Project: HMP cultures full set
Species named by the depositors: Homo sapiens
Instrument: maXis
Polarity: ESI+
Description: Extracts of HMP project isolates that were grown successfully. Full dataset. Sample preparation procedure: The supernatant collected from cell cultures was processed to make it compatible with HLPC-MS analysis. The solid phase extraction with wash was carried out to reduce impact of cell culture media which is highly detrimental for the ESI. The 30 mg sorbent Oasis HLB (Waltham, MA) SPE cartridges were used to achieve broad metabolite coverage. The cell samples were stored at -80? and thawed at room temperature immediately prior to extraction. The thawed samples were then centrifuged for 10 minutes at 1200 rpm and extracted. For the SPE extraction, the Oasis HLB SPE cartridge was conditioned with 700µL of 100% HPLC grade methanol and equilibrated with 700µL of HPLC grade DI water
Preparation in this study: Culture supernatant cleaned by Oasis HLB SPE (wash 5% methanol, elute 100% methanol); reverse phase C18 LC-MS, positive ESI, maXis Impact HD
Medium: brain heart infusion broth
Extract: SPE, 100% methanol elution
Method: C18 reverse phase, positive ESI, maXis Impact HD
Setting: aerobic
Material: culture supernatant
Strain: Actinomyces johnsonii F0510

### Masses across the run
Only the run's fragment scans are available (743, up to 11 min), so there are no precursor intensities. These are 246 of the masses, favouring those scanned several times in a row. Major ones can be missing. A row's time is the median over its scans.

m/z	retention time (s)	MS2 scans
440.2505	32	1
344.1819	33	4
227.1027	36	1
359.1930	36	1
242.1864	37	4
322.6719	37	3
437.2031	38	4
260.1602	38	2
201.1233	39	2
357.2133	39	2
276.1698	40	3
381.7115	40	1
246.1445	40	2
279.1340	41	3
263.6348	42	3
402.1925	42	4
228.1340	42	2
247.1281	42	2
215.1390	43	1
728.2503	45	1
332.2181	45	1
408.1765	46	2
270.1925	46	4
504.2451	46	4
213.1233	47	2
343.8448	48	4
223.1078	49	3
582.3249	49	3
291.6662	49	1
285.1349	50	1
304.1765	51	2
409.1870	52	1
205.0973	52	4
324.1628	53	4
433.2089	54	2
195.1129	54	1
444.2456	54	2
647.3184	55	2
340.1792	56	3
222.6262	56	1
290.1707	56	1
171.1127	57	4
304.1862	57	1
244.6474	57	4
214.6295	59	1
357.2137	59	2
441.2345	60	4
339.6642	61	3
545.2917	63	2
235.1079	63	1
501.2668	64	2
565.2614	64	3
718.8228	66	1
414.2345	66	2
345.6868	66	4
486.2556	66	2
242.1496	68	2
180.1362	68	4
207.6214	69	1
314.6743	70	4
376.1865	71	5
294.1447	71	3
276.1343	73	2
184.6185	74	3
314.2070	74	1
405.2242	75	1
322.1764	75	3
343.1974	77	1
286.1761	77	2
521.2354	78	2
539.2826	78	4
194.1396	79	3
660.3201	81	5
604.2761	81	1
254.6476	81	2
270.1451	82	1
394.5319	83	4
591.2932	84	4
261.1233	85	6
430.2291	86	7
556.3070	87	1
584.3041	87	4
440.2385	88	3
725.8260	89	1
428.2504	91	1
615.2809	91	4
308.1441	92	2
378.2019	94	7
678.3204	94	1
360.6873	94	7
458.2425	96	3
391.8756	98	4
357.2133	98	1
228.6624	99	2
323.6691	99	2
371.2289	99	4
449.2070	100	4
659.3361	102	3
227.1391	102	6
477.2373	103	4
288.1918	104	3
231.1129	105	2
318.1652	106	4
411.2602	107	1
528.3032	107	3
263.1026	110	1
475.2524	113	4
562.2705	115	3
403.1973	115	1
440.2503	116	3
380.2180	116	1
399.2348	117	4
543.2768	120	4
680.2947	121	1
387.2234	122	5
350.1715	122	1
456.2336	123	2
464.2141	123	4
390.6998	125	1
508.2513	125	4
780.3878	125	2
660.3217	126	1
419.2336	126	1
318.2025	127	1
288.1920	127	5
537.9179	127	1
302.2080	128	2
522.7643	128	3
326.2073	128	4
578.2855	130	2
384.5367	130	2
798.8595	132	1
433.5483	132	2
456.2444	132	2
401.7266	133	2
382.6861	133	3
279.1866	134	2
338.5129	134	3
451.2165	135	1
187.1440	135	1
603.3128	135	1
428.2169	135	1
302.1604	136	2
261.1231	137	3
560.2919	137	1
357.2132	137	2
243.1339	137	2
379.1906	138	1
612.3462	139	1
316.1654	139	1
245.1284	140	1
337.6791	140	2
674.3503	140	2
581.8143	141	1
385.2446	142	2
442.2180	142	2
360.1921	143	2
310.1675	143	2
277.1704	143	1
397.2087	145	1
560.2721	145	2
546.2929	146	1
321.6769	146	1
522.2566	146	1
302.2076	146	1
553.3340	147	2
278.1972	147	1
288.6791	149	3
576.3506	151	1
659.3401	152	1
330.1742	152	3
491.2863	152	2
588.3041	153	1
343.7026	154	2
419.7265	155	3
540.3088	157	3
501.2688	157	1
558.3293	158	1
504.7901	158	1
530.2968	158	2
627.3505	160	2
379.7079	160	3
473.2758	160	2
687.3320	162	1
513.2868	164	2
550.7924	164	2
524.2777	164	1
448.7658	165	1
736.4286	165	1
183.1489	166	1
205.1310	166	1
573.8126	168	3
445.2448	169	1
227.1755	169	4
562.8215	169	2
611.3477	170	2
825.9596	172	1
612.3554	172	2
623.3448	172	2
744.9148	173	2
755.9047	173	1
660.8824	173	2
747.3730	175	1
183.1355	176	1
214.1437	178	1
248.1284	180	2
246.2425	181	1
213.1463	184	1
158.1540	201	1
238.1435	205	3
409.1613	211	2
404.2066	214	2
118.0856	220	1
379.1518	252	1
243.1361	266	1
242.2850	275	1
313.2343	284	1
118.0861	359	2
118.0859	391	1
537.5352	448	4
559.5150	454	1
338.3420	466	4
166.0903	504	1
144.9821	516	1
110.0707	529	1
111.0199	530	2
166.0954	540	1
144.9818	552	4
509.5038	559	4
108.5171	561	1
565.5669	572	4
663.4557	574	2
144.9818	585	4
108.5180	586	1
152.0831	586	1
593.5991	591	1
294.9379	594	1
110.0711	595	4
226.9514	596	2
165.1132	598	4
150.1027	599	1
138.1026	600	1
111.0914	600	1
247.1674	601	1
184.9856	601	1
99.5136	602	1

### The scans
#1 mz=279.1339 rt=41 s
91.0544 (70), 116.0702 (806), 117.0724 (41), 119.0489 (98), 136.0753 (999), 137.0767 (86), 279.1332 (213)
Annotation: tyrosyl-proline, C14H18N2O4, [M+H]+, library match (level 2). SMILES NC(Cc1ccc(O)cc1)C(=O)N1CCCC1C(=O)O.
Fragment ions: m/z 279.1332 C14H19N2O4+ precursor; m/z 136.0753 C8H10NO+ tyrosine immonium; m/z 119.0489 C8H7O+; m/z 116.0702 C5H10NO2+ (*N1CCCC1C(=O)O); m/z 91.0544 C7H7+ benzyl/tropylium

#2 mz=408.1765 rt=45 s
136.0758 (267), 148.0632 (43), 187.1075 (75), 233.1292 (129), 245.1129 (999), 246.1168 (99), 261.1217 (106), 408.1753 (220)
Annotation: Likely Tyr-Pro-Glu, NC(Cc1ccc(O)cc1)C(=O)N1CCCC1C(=O)NC(CCC(=O)O)C(=O)O or a close isomer (C19H25N3O7, [M+H]+). Class: Polypeptides.
Fragment ions: m/z 408.1753 C19H26N3O7+ precursor; m/z 261.1217 C14H17N2O3+; m/z 245.1129 C10H17N2O5+; m/z 233.1292 C13H17N2O2+; m/z 187.1075 C8H15N2O3+; m/z 136.0758 C8H10NO+

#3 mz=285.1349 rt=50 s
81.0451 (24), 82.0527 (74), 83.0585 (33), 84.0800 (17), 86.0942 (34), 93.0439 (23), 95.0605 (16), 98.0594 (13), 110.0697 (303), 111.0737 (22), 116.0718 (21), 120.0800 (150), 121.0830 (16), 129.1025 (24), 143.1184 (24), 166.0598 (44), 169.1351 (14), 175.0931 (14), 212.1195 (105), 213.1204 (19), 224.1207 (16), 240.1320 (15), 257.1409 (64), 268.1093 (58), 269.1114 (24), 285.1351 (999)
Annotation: [M+H]+ of C15H16N4O2; a weak lead is CYCLO(-HIS-PHE), O=C1NC(Cc2cnc[nH]2)C(=O)NC1Cc1ccccc1 or something close to it. Class: Carboxylic acids and derivatives.
Fragment ions: m/z 285.1351 C15H17N4O2+ precursor; m/z 268.1093 C15H14N3O2+; m/z 257.1409 C14H17N4O+; m/z 166.0598 C7H8N3O2+; m/z 120.0800 C8H10N+; m/z 110.0697 C5H8N3+; m/z 98.0594 C5H8NO+; m/z 95.0605 C5H7N2+; m/z 93.0439 C5H5N2+; m/z 84.0800 C5H10N+; m/z 81.0451 C4H5N2+

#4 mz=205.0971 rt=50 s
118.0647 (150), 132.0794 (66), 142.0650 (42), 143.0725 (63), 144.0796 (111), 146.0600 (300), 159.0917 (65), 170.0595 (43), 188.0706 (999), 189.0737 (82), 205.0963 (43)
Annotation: [M+H]+, C11H12N2O2, O=C(O)C(N)Cc1c[nH]c2ccccc12, Tryptophan [level 2] Could also be O=C(O)CNCc1c[nH]c2ccccc12.
Fragment ions: m/z 205.0963 C11H13N2O2+ precursor; m/z 188.0706 C11H10NO2+; m/z 170.0595 C11H8NO+; m/z 159.0917 C10H11N2+; m/z 146.0600 C9H8NO+; m/z 144.0796 C10H10N+; m/z 142.0650 C10H8N+; m/z 132.0794 C9H10N+; m/z 118.0647 C8H8N+

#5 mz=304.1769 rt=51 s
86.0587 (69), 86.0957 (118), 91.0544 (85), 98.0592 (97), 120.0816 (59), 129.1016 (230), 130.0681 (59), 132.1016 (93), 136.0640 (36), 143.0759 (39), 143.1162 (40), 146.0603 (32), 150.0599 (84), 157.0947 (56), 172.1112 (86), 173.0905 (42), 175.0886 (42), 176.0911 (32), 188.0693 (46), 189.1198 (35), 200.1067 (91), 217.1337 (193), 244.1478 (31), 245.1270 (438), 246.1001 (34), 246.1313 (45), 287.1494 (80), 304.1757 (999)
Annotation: [M+H]+ of C15H21N5O2; a weak lead is N=C(N)NCCCC1NC(=O)C(Cc2ccccc2)NC1=O or something close to it. A better scan would help confirm this.
Fragment ions: m/z 304.1757 C15H22N5O2+ precursor; m/z 287.1494 C15H19N4O2+; m/z 245.1270 C14H17N2O2+; m/z 217.1337 C13H17N2O+; m/z 200.1067 C13H14NO+; m/z 188.0693 C11H10NO2+; m/z 172.1112 C12H14N+; m/z 146.0603 C9H8NO+; m/z 132.1016 C6H14NO2+; m/z 129.1016 C6H13N2O+; m/z 120.0816 C8H10N+; m/z 98.0592 C5H8NO+; m/z 91.0544 C7H7+; m/z 86.0957 C5H12N+

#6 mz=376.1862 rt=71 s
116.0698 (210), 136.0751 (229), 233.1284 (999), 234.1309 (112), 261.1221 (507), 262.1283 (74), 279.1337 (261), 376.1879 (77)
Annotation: Likely Pro-Tyr-Pro, O=C(NC(Cc1ccc(O)cc1)C(=O)N1CCCC1C(=O)O)C1CCCN1 or a close isomer (C19H25N3O5, [M+H]+).
Fragment ions: m/z 376.1879 C19H26N3O5+ precursor; m/z 279.1337 C14H19N2O4+; m/z 261.1221 C14H17N2O3+; m/z 233.1284 C13H17N2O2+; m/z 136.0751 C8H10NO+; m/z 116.0698 C5H10NO2+

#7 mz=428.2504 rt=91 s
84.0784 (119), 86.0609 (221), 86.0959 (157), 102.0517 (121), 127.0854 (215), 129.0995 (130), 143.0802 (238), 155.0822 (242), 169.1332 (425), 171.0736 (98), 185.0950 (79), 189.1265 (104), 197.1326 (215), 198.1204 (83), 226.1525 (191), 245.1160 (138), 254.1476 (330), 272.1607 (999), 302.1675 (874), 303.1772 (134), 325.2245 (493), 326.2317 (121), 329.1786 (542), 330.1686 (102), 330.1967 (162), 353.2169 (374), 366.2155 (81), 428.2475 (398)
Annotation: [M+H]+ of C19H33N5O6; a weak lead is CC(C)C(N)C(=O)N1CCCC1C(=O)NCC(=O)NC(C(=O)NCC(=O)O)C(C)C or something close to it. Class: Polypeptides.
Fragment ions: m/z 428.2475 C19H34N5O6+ precursor; m/z 353.2169 C17H29N4O4+; m/z 330.1686 C17H22N4O3+•; m/z 329.1786 C14H25N4O5+; m/z 272.1607 C12H22N3O4+; m/z 254.1476 C12H20N3O3+; m/z 197.1326 C15H17+; m/z 189.1265 C13H17O+; m/z 185.0950 C13H13O+; m/z 169.1332 C9H17N2O+; m/z 155.0822 C7H11N2O2+; m/z 143.0802 C6H11N2O2+; m/z 127.0854 C6H11N2O+; m/z 86.0959 C5H12N+; m/z 86.0609 C4H8NO+
Structure candidates for C19H33N5O6 [M+H]+, most likely first: CC(C)C(N)C(=O)N1CCCC1C(=O)NCC(=O)NC(C(=O)NCC(=O)O)C(C)C, p=0.18; CC(C)C(N)C(=O)NCC(=O)N1CCCC1C(=O)NC(C(=O)NCC(=O)O)C(C)C (in silico), p=0.06; not listed, p=0.76

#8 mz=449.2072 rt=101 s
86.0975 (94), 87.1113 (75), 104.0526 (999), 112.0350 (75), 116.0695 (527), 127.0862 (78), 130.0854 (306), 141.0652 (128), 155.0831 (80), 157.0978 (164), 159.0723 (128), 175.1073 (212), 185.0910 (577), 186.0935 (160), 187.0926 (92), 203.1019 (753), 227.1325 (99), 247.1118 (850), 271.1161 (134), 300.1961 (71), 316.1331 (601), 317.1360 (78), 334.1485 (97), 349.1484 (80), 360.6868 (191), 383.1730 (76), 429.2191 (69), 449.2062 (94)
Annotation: Likely CSCCC(NC(=O)C(NC(=O)C(N)C(C)O)C(C)O)C(=O)N1CCCC1C(=O)O or a close isomer (C18H32N4O7S, [M+H]+). Class: Carboxylic acids and derivatives.
Fragment ions: m/z 449.2062 C18H33N4O7S+ precursor; m/z 383.1730 C17H27N4O4S+; m/z 349.1484 C16H21N4O5+; m/z 247.1118 C10H19N2O3S+; m/z 227.1325 C10H19N4S+; m/z 203.1019 C8H15N2O4+; m/z 185.0910 C8H13N2O3+; m/z 175.1073 C7H15N2O3+; m/z 157.0978 C7H13N2O2+; m/z 141.0652 C6H9N2O2+; m/z 130.0854 C6H12NO2+; m/z 127.0862 C6H11N2O+; m/z 116.0695 C5H10NO2+; m/z 104.0526 C4H10NS+

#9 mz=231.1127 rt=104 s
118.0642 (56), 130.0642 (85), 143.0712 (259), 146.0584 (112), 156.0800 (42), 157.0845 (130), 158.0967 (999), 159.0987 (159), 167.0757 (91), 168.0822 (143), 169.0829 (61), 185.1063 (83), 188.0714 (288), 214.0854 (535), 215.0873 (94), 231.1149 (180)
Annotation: Formula C13H14N2O2, ion [M+H]+. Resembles Tetrahydroharman-3-carboxylic acid (CC1NC(C(=O)O)Cc2c1[nH]c1ccccc21) but not peak for peak; possibly an isomer. (Alkaloids and derivatives / Harmala alkaloids).
Fragment ions: m/z 214.0854 C13H12NO2+; m/z 188.0714 C11H10NO2+; m/z 185.1063 C12H13N2+; m/z 158.0967 C11H12N+; m/z 156.0800 C11H10N+; m/z 146.0584 C9H8NO+; m/z 130.0642 C9H8N+; m/z 118.0642 C8H8N+

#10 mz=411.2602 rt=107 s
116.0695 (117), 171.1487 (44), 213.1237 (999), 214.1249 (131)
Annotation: Likely CC(C)C(N)C(=O)NC(C(=O)N1CCCC1C(=O)N1CCCC1C(=O)O)C(C)C or a close isomer (C20H34N4O5, [M+H]+). Class: Polypeptides.
Fragment ions: m/z 213.1237 C10H17N2O3+; m/z 171.1487 C9H19N2O+; m/z 116.0695 C5H10NO2+

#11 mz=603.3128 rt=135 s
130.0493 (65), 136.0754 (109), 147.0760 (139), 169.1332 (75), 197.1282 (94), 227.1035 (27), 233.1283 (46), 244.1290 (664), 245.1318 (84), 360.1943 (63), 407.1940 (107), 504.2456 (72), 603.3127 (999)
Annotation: Likely CC(C)C(N)C(=O)N1CCCC1C(=O)NC(Cc1ccc(O)cc1)C(=O)N1CCCC1C(=O)NC(CCC(N)=O)C(=O)O or a close isomer (C29H42N6O8, [M+H]+). Class: Polypeptides.
Fragment ions: m/z 603.3127 C29H43N6O8+ precursor; m/z 504.2456 C24H34N5O7+; m/z 360.1943 C24H26NO2+; m/z 244.1290 C10H18N3O4+; m/z 233.1283 C13H17N2O2+; m/z 197.1282 C10H17N2O2+; m/z 169.1332 C9H17N2O+; m/z 147.0760 C5H11N2O3+; m/z 136.0754 C8H10NO+; m/z 130.0493 C5H8NO3+

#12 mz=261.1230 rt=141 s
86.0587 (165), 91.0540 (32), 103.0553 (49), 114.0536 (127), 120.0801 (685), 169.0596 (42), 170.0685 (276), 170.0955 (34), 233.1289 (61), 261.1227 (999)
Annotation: C14H16N2O3, [M+H]+: cyclo(Phe-4-Hyp) or an isomer (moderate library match). O=C1NC(Cc2ccccc2)C(=O)N2CC(O)CC12.
Fragment ions: m/z 261.1227 C14H17N2O3+ precursor; m/z 233.1289 C13H17N2O2+; m/z 170.0685 C7H10N2O3+•; m/z 120.0801 C8H10N+; m/z 114.0536 C5H8NO2+

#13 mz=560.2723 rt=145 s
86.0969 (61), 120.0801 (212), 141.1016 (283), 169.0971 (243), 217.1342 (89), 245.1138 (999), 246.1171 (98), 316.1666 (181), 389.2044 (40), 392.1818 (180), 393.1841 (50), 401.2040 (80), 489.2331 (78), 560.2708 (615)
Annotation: Likely CC(N)C(=O)N1CCCC1C(=O)NC(Cc1ccccc1)C(=O)N1CCCC1C(=O)NC(CCC(=O)O)C(=O)O or a close isomer (C27H37N5O8, [M+H]+). Class: Polypeptides.
Fragment ions: m/z 560.2708 C27H38N5O8+ precursor; m/z 489.2331 C24H33N4O7+; m/z 245.1138 C10H17N2O5+; m/z 217.1342 C13H17N2O+; m/z 169.0971 C8H13N2O2+; m/z 141.1016 C7H13N2O+; m/z 120.0801 C8H10N+; m/z 86.0969 C5H12N+

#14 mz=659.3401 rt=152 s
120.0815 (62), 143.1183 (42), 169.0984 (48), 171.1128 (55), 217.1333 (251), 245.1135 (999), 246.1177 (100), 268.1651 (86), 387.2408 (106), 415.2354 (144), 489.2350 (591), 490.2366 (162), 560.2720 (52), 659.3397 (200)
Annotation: Likely CC(NC(=O)C(N)C(C)C)C(=O)N1CCCC1C(=O)NC(Cc1ccccc1)C(=O)N1CCCC1C(=O)NC(CCC(=O)O)C(=O)O or a close isomer (C32H46N6O9, [M+H]+). Class: Carboxylic acids and derivatives.
Fragment ions: m/z 659.3397 C32H47N6O9+ precursor; m/z 560.2720 C27H38N5O8+; m/z 268.1651 C13H22N3O3+; m/z 217.1333 C13H17N2O+; m/z 171.1128 C8H15N2O2+; m/z 143.1183 C7H15N2O+; m/z 120.0815 C8H10N+

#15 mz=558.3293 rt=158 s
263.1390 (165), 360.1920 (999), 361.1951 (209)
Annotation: Likely CC(C)C(N)C(=O)NC(C(=O)N1CCCC1C(=O)N1CCCC1C(=O)NC(Cc1ccccc1)C(=O)O)C(C)C or a close isomer (C29H43N5O6, [M+H]+). Class: Polypeptides.
Fragment ions: m/z 360.1920 C19H26N3O4+; m/z 263.1390 C14H19N2O3+

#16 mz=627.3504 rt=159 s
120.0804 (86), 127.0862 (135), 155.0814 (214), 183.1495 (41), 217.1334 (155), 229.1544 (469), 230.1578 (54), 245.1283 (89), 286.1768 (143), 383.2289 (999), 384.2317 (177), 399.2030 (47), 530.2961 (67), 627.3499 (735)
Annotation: Likely Isoleucine, L-prolyl-phenylalanyl-prolylglycyl-prolyl-, CCC(C)C(NC(=O)C1CCCN1C(=O)CNC(=O)C1CCCN1C(=O)C(Cc1ccccc1)NC(=O)C1CCCN1)C(=O)O or a close isomer (C32H46N6O7, [M+H]+).
Fragment ions: m/z 627.3499 C32H47N6O7+ precursor; m/z 530.2961 C27H40N5O6+; m/z 399.2030 C21H27N4O4+; m/z 245.1283 C14H17N2O2+; m/z 229.1544 C11H21N2O3+; m/z 217.1334 C13H17N2O+; m/z 183.1495 C10H19N2O+; m/z 155.0814 C7H11N2O2+; m/z 127.0862 C6H11N2O+; m/z 120.0804 C8H10N+

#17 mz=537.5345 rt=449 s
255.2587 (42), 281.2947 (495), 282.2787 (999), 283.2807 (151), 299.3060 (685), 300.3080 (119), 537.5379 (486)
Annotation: [M+H]+ of C34H68N2O2; a weak lead is N-[2-(hexadecanoylamino)ethyl]hexadecanamide, CCCCCCCCCCCCCCCC(=O)NCCNC(=O)CCCCCCCCCCCCCCC or something close to it. Class: Fatty Acyls. A better scan would help confirm this.
Fragment ions: m/z 537.5379 C34H69N2O2+ precursor; m/z 299.3060 C18H39N2O+; m/z 282.2787 C18H36NO+; m/z 281.2947 C18H37N2+

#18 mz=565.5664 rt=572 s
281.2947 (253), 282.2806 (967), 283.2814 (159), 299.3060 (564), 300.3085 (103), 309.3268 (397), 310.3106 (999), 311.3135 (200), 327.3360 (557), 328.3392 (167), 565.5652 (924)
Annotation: Likely N-[2-(hexadecanoylamino)ethyl]octadecanamide, CCCCCCCCCCCCCCCCCC(=O)NCCNC(=O)CCCCCCCCCCCCCCC or a close isomer (C36H72N2O2, [M+H]+). A better scan would help confirm this.
Fragment ions: m/z 565.5652 C36H73N2O2+ precursor; m/z 327.3360 C20H43N2O+; m/z 310.3106 C20H40NO+; m/z 309.3268 C20H41N2+; m/z 299.3060 C18H39N2O+; m/z 281.2947 C18H37N2+

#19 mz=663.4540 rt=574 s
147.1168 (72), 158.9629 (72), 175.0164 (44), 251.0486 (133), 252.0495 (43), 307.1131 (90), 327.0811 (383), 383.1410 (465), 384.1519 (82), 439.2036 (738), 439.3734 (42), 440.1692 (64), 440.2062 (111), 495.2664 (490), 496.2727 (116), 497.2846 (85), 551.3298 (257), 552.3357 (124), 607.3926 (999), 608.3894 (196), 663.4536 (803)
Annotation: Formula C42H63O4P, ion [M+H]+. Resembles Tris(2,4-di-tert-butylphenyl)phosphate (CC(C)(C)c1ccc(OP(=O)(Oc2ccc(C(C)(C)C)cc2C(C)(C)C)Oc2ccc(C(C)(C)C)cc2C(C)(C)C)c(C(C)(C)C)c1) but not peak for peak; possibly an isomer. Belongs to Organic phosphoric acids and derivatives.
Fragment ions: m/z 663.4536 C42H64O4P+ precursor; m/z 607.3926 C38H56O4P+; m/z 551.3298 C34H48O4P+; m/z 495.2664 C30H40O4P+; m/z 439.2036 C26H32O4P+; m/z 383.1410 C22H24O4P+

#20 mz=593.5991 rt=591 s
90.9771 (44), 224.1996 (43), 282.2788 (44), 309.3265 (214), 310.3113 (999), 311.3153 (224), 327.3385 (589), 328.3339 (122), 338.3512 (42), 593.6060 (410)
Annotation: Likely CCCCCCCCCCCCCCCCCC(=O)NCCNC(=O)CCCCCCCCCCCCCCCCC or a close isomer (C38H76N2O2, [M+H]+). Class: Fatty Acyls.
Fragment ions: m/z 327.3385 C20H43N2O+; m/z 310.3113 C20H40NO+; m/z 309.3265 C20H41N2+; m/z 282.2788 C18H36NO+; m/z 224.1996 C14H26NO+

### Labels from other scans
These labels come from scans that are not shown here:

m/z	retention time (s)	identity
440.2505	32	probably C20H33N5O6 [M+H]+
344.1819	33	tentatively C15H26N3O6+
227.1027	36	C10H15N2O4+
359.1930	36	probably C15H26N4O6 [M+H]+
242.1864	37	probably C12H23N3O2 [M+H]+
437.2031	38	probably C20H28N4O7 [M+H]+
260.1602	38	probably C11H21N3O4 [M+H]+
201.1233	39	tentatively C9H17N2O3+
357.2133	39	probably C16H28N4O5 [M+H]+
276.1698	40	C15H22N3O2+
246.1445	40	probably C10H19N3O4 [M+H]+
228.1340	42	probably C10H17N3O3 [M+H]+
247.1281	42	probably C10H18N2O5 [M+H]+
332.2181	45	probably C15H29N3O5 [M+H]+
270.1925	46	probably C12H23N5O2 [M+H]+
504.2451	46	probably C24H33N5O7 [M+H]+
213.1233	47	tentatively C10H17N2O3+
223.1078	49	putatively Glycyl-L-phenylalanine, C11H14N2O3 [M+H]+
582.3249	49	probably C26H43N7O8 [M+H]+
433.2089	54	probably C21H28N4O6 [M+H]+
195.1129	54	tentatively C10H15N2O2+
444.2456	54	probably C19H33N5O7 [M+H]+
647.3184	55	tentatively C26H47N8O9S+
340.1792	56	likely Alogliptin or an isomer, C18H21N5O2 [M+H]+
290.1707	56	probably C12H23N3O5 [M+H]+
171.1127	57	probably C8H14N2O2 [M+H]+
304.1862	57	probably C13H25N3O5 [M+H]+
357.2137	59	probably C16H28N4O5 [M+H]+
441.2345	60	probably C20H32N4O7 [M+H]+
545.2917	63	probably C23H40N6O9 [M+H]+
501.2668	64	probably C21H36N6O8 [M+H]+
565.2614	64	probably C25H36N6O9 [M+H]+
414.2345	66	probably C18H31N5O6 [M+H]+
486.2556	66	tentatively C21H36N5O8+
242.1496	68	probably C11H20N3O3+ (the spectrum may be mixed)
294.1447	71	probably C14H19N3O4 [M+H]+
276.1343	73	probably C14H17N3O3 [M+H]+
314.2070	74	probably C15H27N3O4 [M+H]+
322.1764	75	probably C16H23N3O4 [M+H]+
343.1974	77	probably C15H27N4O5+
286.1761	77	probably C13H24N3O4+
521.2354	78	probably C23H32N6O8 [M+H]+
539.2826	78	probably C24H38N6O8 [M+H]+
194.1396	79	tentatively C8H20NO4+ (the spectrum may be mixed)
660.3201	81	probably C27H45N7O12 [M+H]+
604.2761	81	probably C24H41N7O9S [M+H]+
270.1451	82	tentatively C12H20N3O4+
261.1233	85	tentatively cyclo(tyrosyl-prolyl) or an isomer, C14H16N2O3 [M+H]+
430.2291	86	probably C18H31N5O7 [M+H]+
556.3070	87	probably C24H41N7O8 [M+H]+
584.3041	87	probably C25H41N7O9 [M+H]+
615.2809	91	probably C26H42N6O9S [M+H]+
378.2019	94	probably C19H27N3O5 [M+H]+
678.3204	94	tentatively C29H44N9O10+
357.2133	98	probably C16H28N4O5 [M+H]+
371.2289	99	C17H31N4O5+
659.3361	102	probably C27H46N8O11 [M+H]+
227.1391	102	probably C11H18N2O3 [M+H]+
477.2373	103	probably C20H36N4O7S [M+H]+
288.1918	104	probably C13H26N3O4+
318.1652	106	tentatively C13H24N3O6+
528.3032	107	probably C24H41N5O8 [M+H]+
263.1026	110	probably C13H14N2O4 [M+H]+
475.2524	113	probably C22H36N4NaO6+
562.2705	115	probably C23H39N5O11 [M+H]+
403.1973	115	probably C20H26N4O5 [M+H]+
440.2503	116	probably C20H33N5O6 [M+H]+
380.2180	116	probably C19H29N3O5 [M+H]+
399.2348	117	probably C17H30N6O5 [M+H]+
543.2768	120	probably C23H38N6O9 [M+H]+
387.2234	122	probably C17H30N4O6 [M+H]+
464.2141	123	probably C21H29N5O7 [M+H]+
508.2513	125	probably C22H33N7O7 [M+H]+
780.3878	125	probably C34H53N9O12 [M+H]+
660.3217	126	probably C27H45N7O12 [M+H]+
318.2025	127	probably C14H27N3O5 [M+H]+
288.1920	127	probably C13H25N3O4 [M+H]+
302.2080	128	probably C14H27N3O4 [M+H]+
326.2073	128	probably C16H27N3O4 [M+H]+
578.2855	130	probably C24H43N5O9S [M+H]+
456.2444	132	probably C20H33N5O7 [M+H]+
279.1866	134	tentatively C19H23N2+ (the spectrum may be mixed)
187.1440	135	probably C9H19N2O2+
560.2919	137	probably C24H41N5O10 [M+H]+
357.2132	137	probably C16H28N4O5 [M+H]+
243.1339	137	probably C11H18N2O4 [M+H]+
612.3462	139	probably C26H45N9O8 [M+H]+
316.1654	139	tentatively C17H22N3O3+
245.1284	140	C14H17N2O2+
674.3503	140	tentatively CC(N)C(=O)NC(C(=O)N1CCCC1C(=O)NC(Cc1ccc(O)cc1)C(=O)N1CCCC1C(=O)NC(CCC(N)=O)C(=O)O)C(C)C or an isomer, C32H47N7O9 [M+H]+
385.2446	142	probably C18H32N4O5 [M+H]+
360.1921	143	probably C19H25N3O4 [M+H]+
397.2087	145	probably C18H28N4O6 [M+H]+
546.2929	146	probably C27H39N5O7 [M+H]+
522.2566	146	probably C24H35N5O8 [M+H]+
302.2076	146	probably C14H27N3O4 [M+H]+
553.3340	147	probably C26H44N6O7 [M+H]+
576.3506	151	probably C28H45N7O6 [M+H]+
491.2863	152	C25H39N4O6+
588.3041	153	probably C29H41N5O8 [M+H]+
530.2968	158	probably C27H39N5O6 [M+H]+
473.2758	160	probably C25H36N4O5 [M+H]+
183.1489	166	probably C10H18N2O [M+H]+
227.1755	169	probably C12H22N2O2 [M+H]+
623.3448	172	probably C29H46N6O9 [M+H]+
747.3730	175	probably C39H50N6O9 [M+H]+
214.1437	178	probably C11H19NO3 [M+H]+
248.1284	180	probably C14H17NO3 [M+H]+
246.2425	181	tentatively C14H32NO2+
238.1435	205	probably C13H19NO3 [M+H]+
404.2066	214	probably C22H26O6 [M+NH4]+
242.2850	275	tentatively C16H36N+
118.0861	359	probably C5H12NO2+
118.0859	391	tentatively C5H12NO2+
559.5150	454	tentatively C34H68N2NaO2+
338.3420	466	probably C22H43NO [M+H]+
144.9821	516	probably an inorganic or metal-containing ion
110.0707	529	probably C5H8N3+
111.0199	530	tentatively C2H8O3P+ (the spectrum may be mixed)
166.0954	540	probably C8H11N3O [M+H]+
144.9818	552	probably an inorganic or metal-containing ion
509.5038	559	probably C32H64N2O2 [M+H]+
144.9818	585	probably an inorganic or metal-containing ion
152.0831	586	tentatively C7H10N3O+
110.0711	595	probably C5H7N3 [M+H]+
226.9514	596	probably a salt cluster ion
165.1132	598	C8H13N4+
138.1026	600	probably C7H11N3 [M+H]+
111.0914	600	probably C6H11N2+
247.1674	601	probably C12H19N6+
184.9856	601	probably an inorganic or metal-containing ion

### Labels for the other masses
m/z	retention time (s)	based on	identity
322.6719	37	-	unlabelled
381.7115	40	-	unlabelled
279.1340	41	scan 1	putatively tyrosyl-proline, C14H18N2O4 [M+H]+
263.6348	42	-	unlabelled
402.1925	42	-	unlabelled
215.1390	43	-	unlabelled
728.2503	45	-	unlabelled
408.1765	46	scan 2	likely Tyr-Pro-Glu or an isomer, C19H25N3O7 [M+H]+
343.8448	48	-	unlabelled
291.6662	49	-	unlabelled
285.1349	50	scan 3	tentatively CYCLO(-HIS-PHE) or an isomer, C15H16N4O2 [M+H]+
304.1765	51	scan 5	tentatively N=C(N)NCCCC1NC(=O)C(Cc2ccccc2)NC1=O or an isomer, C15H21N5O2 [M+H]+
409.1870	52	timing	probably [2M+H]+ of the molecule that gives 205.0973 (putatively Tryptophan or an isomer)
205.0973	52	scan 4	putatively Tryptophan or an isomer, C11H12N2O2 [M+H]+
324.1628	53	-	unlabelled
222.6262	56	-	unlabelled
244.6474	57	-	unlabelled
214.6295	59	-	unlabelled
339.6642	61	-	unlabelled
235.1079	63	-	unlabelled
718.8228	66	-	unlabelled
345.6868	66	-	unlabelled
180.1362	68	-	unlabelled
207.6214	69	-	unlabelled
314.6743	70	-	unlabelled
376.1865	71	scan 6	likely Pro-Tyr-Pro or an isomer, C19H25N3O5 [M+H]+
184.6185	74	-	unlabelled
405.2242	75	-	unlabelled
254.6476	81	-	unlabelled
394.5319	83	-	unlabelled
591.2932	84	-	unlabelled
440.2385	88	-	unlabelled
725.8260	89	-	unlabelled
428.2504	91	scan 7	tentatively CC(C)C(N)C(=O)N1CCCC1C(=O)NCC(=O)NC(C(=O)NCC(=O)O)C(C)C or an isomer, C19H33N5O6 [M+H]+
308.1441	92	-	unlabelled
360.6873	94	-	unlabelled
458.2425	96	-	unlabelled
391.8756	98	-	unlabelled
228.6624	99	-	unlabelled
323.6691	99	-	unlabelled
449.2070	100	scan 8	likely CSCCC(NC(=O)C(NC(=O)C(N)C(C)O)C(C)O)C(=O)N1CCCC1C(=O)O or an isomer, C18H32N4O7S [M+H]+
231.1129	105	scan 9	tentatively Tetrahydroharman-3-carboxylic acid or an isomer, C13H14N2O2 [M+H]+
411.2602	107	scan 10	likely CC(C)C(N)C(=O)NC(C(=O)N1CCCC1C(=O)N1CCCC1C(=O)O)C(C)C or an isomer, C20H34N4O5 [M+H]+
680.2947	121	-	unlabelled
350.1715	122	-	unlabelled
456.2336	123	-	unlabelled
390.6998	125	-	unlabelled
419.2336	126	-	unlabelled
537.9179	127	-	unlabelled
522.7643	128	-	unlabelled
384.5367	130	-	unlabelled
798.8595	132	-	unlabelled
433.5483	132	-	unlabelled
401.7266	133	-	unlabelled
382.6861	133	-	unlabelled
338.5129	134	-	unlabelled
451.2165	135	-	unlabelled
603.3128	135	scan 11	likely CC(C)C(N)C(=O)N1CCCC1C(=O)NC(Cc1ccc(O)cc1)C(=O)N1CCCC1C(=O)NC(CCC(N)=O)C(=O)O or an isomer, C29H42N6O8 [M+H]+
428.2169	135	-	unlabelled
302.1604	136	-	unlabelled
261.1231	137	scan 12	tentatively cyclo(Phe-4-Hyp) or an isomer, C14H16N2O3 [M+H]+
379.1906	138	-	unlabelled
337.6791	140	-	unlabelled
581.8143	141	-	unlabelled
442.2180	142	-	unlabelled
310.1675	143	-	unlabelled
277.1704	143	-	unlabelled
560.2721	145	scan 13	likely CC(N)C(=O)N1CCCC1C(=O)NC(Cc1ccccc1)C(=O)N1CCCC1C(=O)NC(CCC(=O)O)C(=O)O or an isomer, C27H37N5O8 [M+H]+
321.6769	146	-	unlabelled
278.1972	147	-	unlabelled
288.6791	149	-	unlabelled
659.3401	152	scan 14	likely CC(NC(=O)C(N)C(C)C)C(=O)N1CCCC1C(=O)NC(Cc1ccccc1)C(=O)N1CCCC1C(=O)NC(CCC(=O)O)C(=O)O or an isomer, C32H46N6O9 [M+H]+
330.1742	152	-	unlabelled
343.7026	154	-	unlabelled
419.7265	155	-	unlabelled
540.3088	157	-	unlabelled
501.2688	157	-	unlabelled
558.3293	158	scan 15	likely CC(C)C(N)C(=O)NC(C(=O)N1CCCC1C(=O)N1CCCC1C(=O)NC(Cc1ccccc1)C(=O)O)C(C)C or an isomer, C29H43N5O6 [M+H]+
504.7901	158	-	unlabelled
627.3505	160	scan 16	likely Isoleucine, L-prolyl-phenylalanyl-prolylglycyl-prolyl- or an isomer, C32H46N6O7 [M+H]+
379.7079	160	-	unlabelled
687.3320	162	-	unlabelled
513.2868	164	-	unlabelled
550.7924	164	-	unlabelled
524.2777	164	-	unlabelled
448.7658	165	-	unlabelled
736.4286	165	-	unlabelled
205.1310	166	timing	probably [M+Na]+ of the molecule that gives 183.1489 (C10H18N2O)
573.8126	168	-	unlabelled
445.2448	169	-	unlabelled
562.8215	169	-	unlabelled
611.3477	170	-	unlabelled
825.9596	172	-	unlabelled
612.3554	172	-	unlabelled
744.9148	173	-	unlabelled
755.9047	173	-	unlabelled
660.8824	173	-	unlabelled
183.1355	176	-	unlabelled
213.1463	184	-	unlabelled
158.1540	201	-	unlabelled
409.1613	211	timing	probably [M+Na]+ of the molecule that gives 404.2066 (C22H26O6)
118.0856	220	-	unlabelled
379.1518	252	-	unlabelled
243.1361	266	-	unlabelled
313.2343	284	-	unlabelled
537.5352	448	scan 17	tentatively N-[2-(hexadecanoylamino)ethyl]hexadecanamide or an isomer, C34H68N2O2 [M+H]+, usually a lab contaminant
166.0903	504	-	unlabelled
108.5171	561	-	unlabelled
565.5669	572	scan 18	likely N-[2-(hexadecanoylamino)ethyl]octadecanamide or an isomer, C36H72N2O2 [M+H]+, usually a lab contaminant
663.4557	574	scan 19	tentatively Tris(2,4-di-tert-butylphenyl)phosphate or an isomer, C42H63O4P [M+H]+, usually a lab contaminant
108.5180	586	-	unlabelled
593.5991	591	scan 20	likely CCCCCCCCCCCCCCCCCC(=O)NCCNC(=O)CCCCCCCCCCCCCCCCC or an isomer, C38H76N2O2 [M+H]+, usually a lab contaminant
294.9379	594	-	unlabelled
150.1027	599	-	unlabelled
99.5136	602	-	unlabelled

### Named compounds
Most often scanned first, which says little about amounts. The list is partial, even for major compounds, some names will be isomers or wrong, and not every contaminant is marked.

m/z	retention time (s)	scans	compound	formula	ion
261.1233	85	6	tentatively cyclo(tyrosyl-prolyl) or an isomer	C14H16N2O3	[M+H]+
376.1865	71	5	likely Pro-Tyr-Pro or an isomer	C19H25N3O5	[M+H]+
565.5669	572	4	likely N-[2-(hexadecanoylamino)ethyl]octadecanamide or an isomer, usually a lab contaminant	C36H72N2O2	[M+H]+
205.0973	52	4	putatively Tryptophan or an isomer	C11H12N2O2	[M+H]+
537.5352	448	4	tentatively N-[2-(hexadecanoylamino)ethyl]hexadecanamide or an isomer, usually a lab contaminant	C34H68N2O2	[M+H]+
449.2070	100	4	likely CSCCC(NC(=O)C(NC(=O)C(N)C(C)O)C(C)O)C(=O)N1CCCC1C(=O)O or an isomer	C18H32N4O7S	[M+H]+
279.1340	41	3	putatively tyrosyl-proline	C14H18N2O4	[M+H]+
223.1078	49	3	putatively Glycyl-L-phenylalanine	C11H14N2O3	[M+H]+
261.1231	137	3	tentatively cyclo(Phe-4-Hyp) or an isomer	C14H16N2O3	[M+H]+
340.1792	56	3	likely Alogliptin or an isomer	C18H21N5O2	[M+H]+
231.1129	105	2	tentatively Tetrahydroharman-3-carboxylic acid or an isomer	C13H14N2O2	[M+H]+
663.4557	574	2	tentatively Tris(2,4-di-tert-butylphenyl)phosphate or an isomer, usually a lab contaminant	C42H63O4P	[M+H]+
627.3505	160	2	likely Isoleucine, L-prolyl-phenylalanyl-prolylglycyl-prolyl- or an isomer	C32H46N6O7	[M+H]+
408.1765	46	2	likely Tyr-Pro-Glu or an isomer	C19H25N3O7	[M+H]+
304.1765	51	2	tentatively N=C(N)NCCCC1NC(=O)C(Cc2ccccc2)NC1=O or an isomer	C15H21N5O2	[M+H]+
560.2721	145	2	likely CC(N)C(=O)N1CCCC1C(=O)NC(Cc1ccccc1)C(=O)N1CCCC1C(=O)NC(CCC(=O)O)C(=O)O or an isomer	C27H37N5O8	[M+H]+
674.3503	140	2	tentatively CC(N)C(=O)NC(C(=O)N1CCCC1C(=O)NC(Cc1ccc(O)cc1)C(=O)N1CCCC1C(=O)NC(CCC(N)=O)C(=O)O)C(C)C or an isomer	C32H47N7O9	[M+H]+
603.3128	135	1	likely CC(C)C(N)C(=O)N1CCCC1C(=O)NC(Cc1ccc(O)cc1)C(=O)N1CCCC1C(=O)NC(CCC(N)=O)C(=O)O or an isomer	C29H42N6O8	[M+H]+
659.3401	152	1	likely CC(NC(=O)C(N)C(C)C)C(=O)N1CCCC1C(=O)NC(Cc1ccccc1)C(=O)N1CCCC1C(=O)NC(CCC(=O)O)C(=O)O or an isomer	C32H46N6O9	[M+H]+
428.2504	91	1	tentatively CC(C)C(N)C(=O)N1CCCC1C(=O)NCC(=O)NC(C(=O)NCC(=O)O)C(C)C or an isomer	C19H33N5O6	[M+H]+
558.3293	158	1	likely CC(C)C(N)C(=O)NC(C(=O)N1CCCC1C(=O)N1CCCC1C(=O)NC(Cc1ccccc1)C(=O)O)C(C)C or an isomer	C29H43N5O6	[M+H]+
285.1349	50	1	tentatively CYCLO(-HIS-PHE) or an isomer	C15H16N4O2	[M+H]+
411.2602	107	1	likely CC(C)C(N)C(=O)NC(C(=O)N1CCCC1C(=O)N1CCCC1C(=O)O)C(C)C or an isomer	C20H34N4O5	[M+H]+
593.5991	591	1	likely CCCCCCCCCCCCCCCCCC(=O)NCCNC(=O)CCCCCCCCCCCCCCCCC or an isomer, usually a lab contaminant	C38H76N2O2	[M+H]+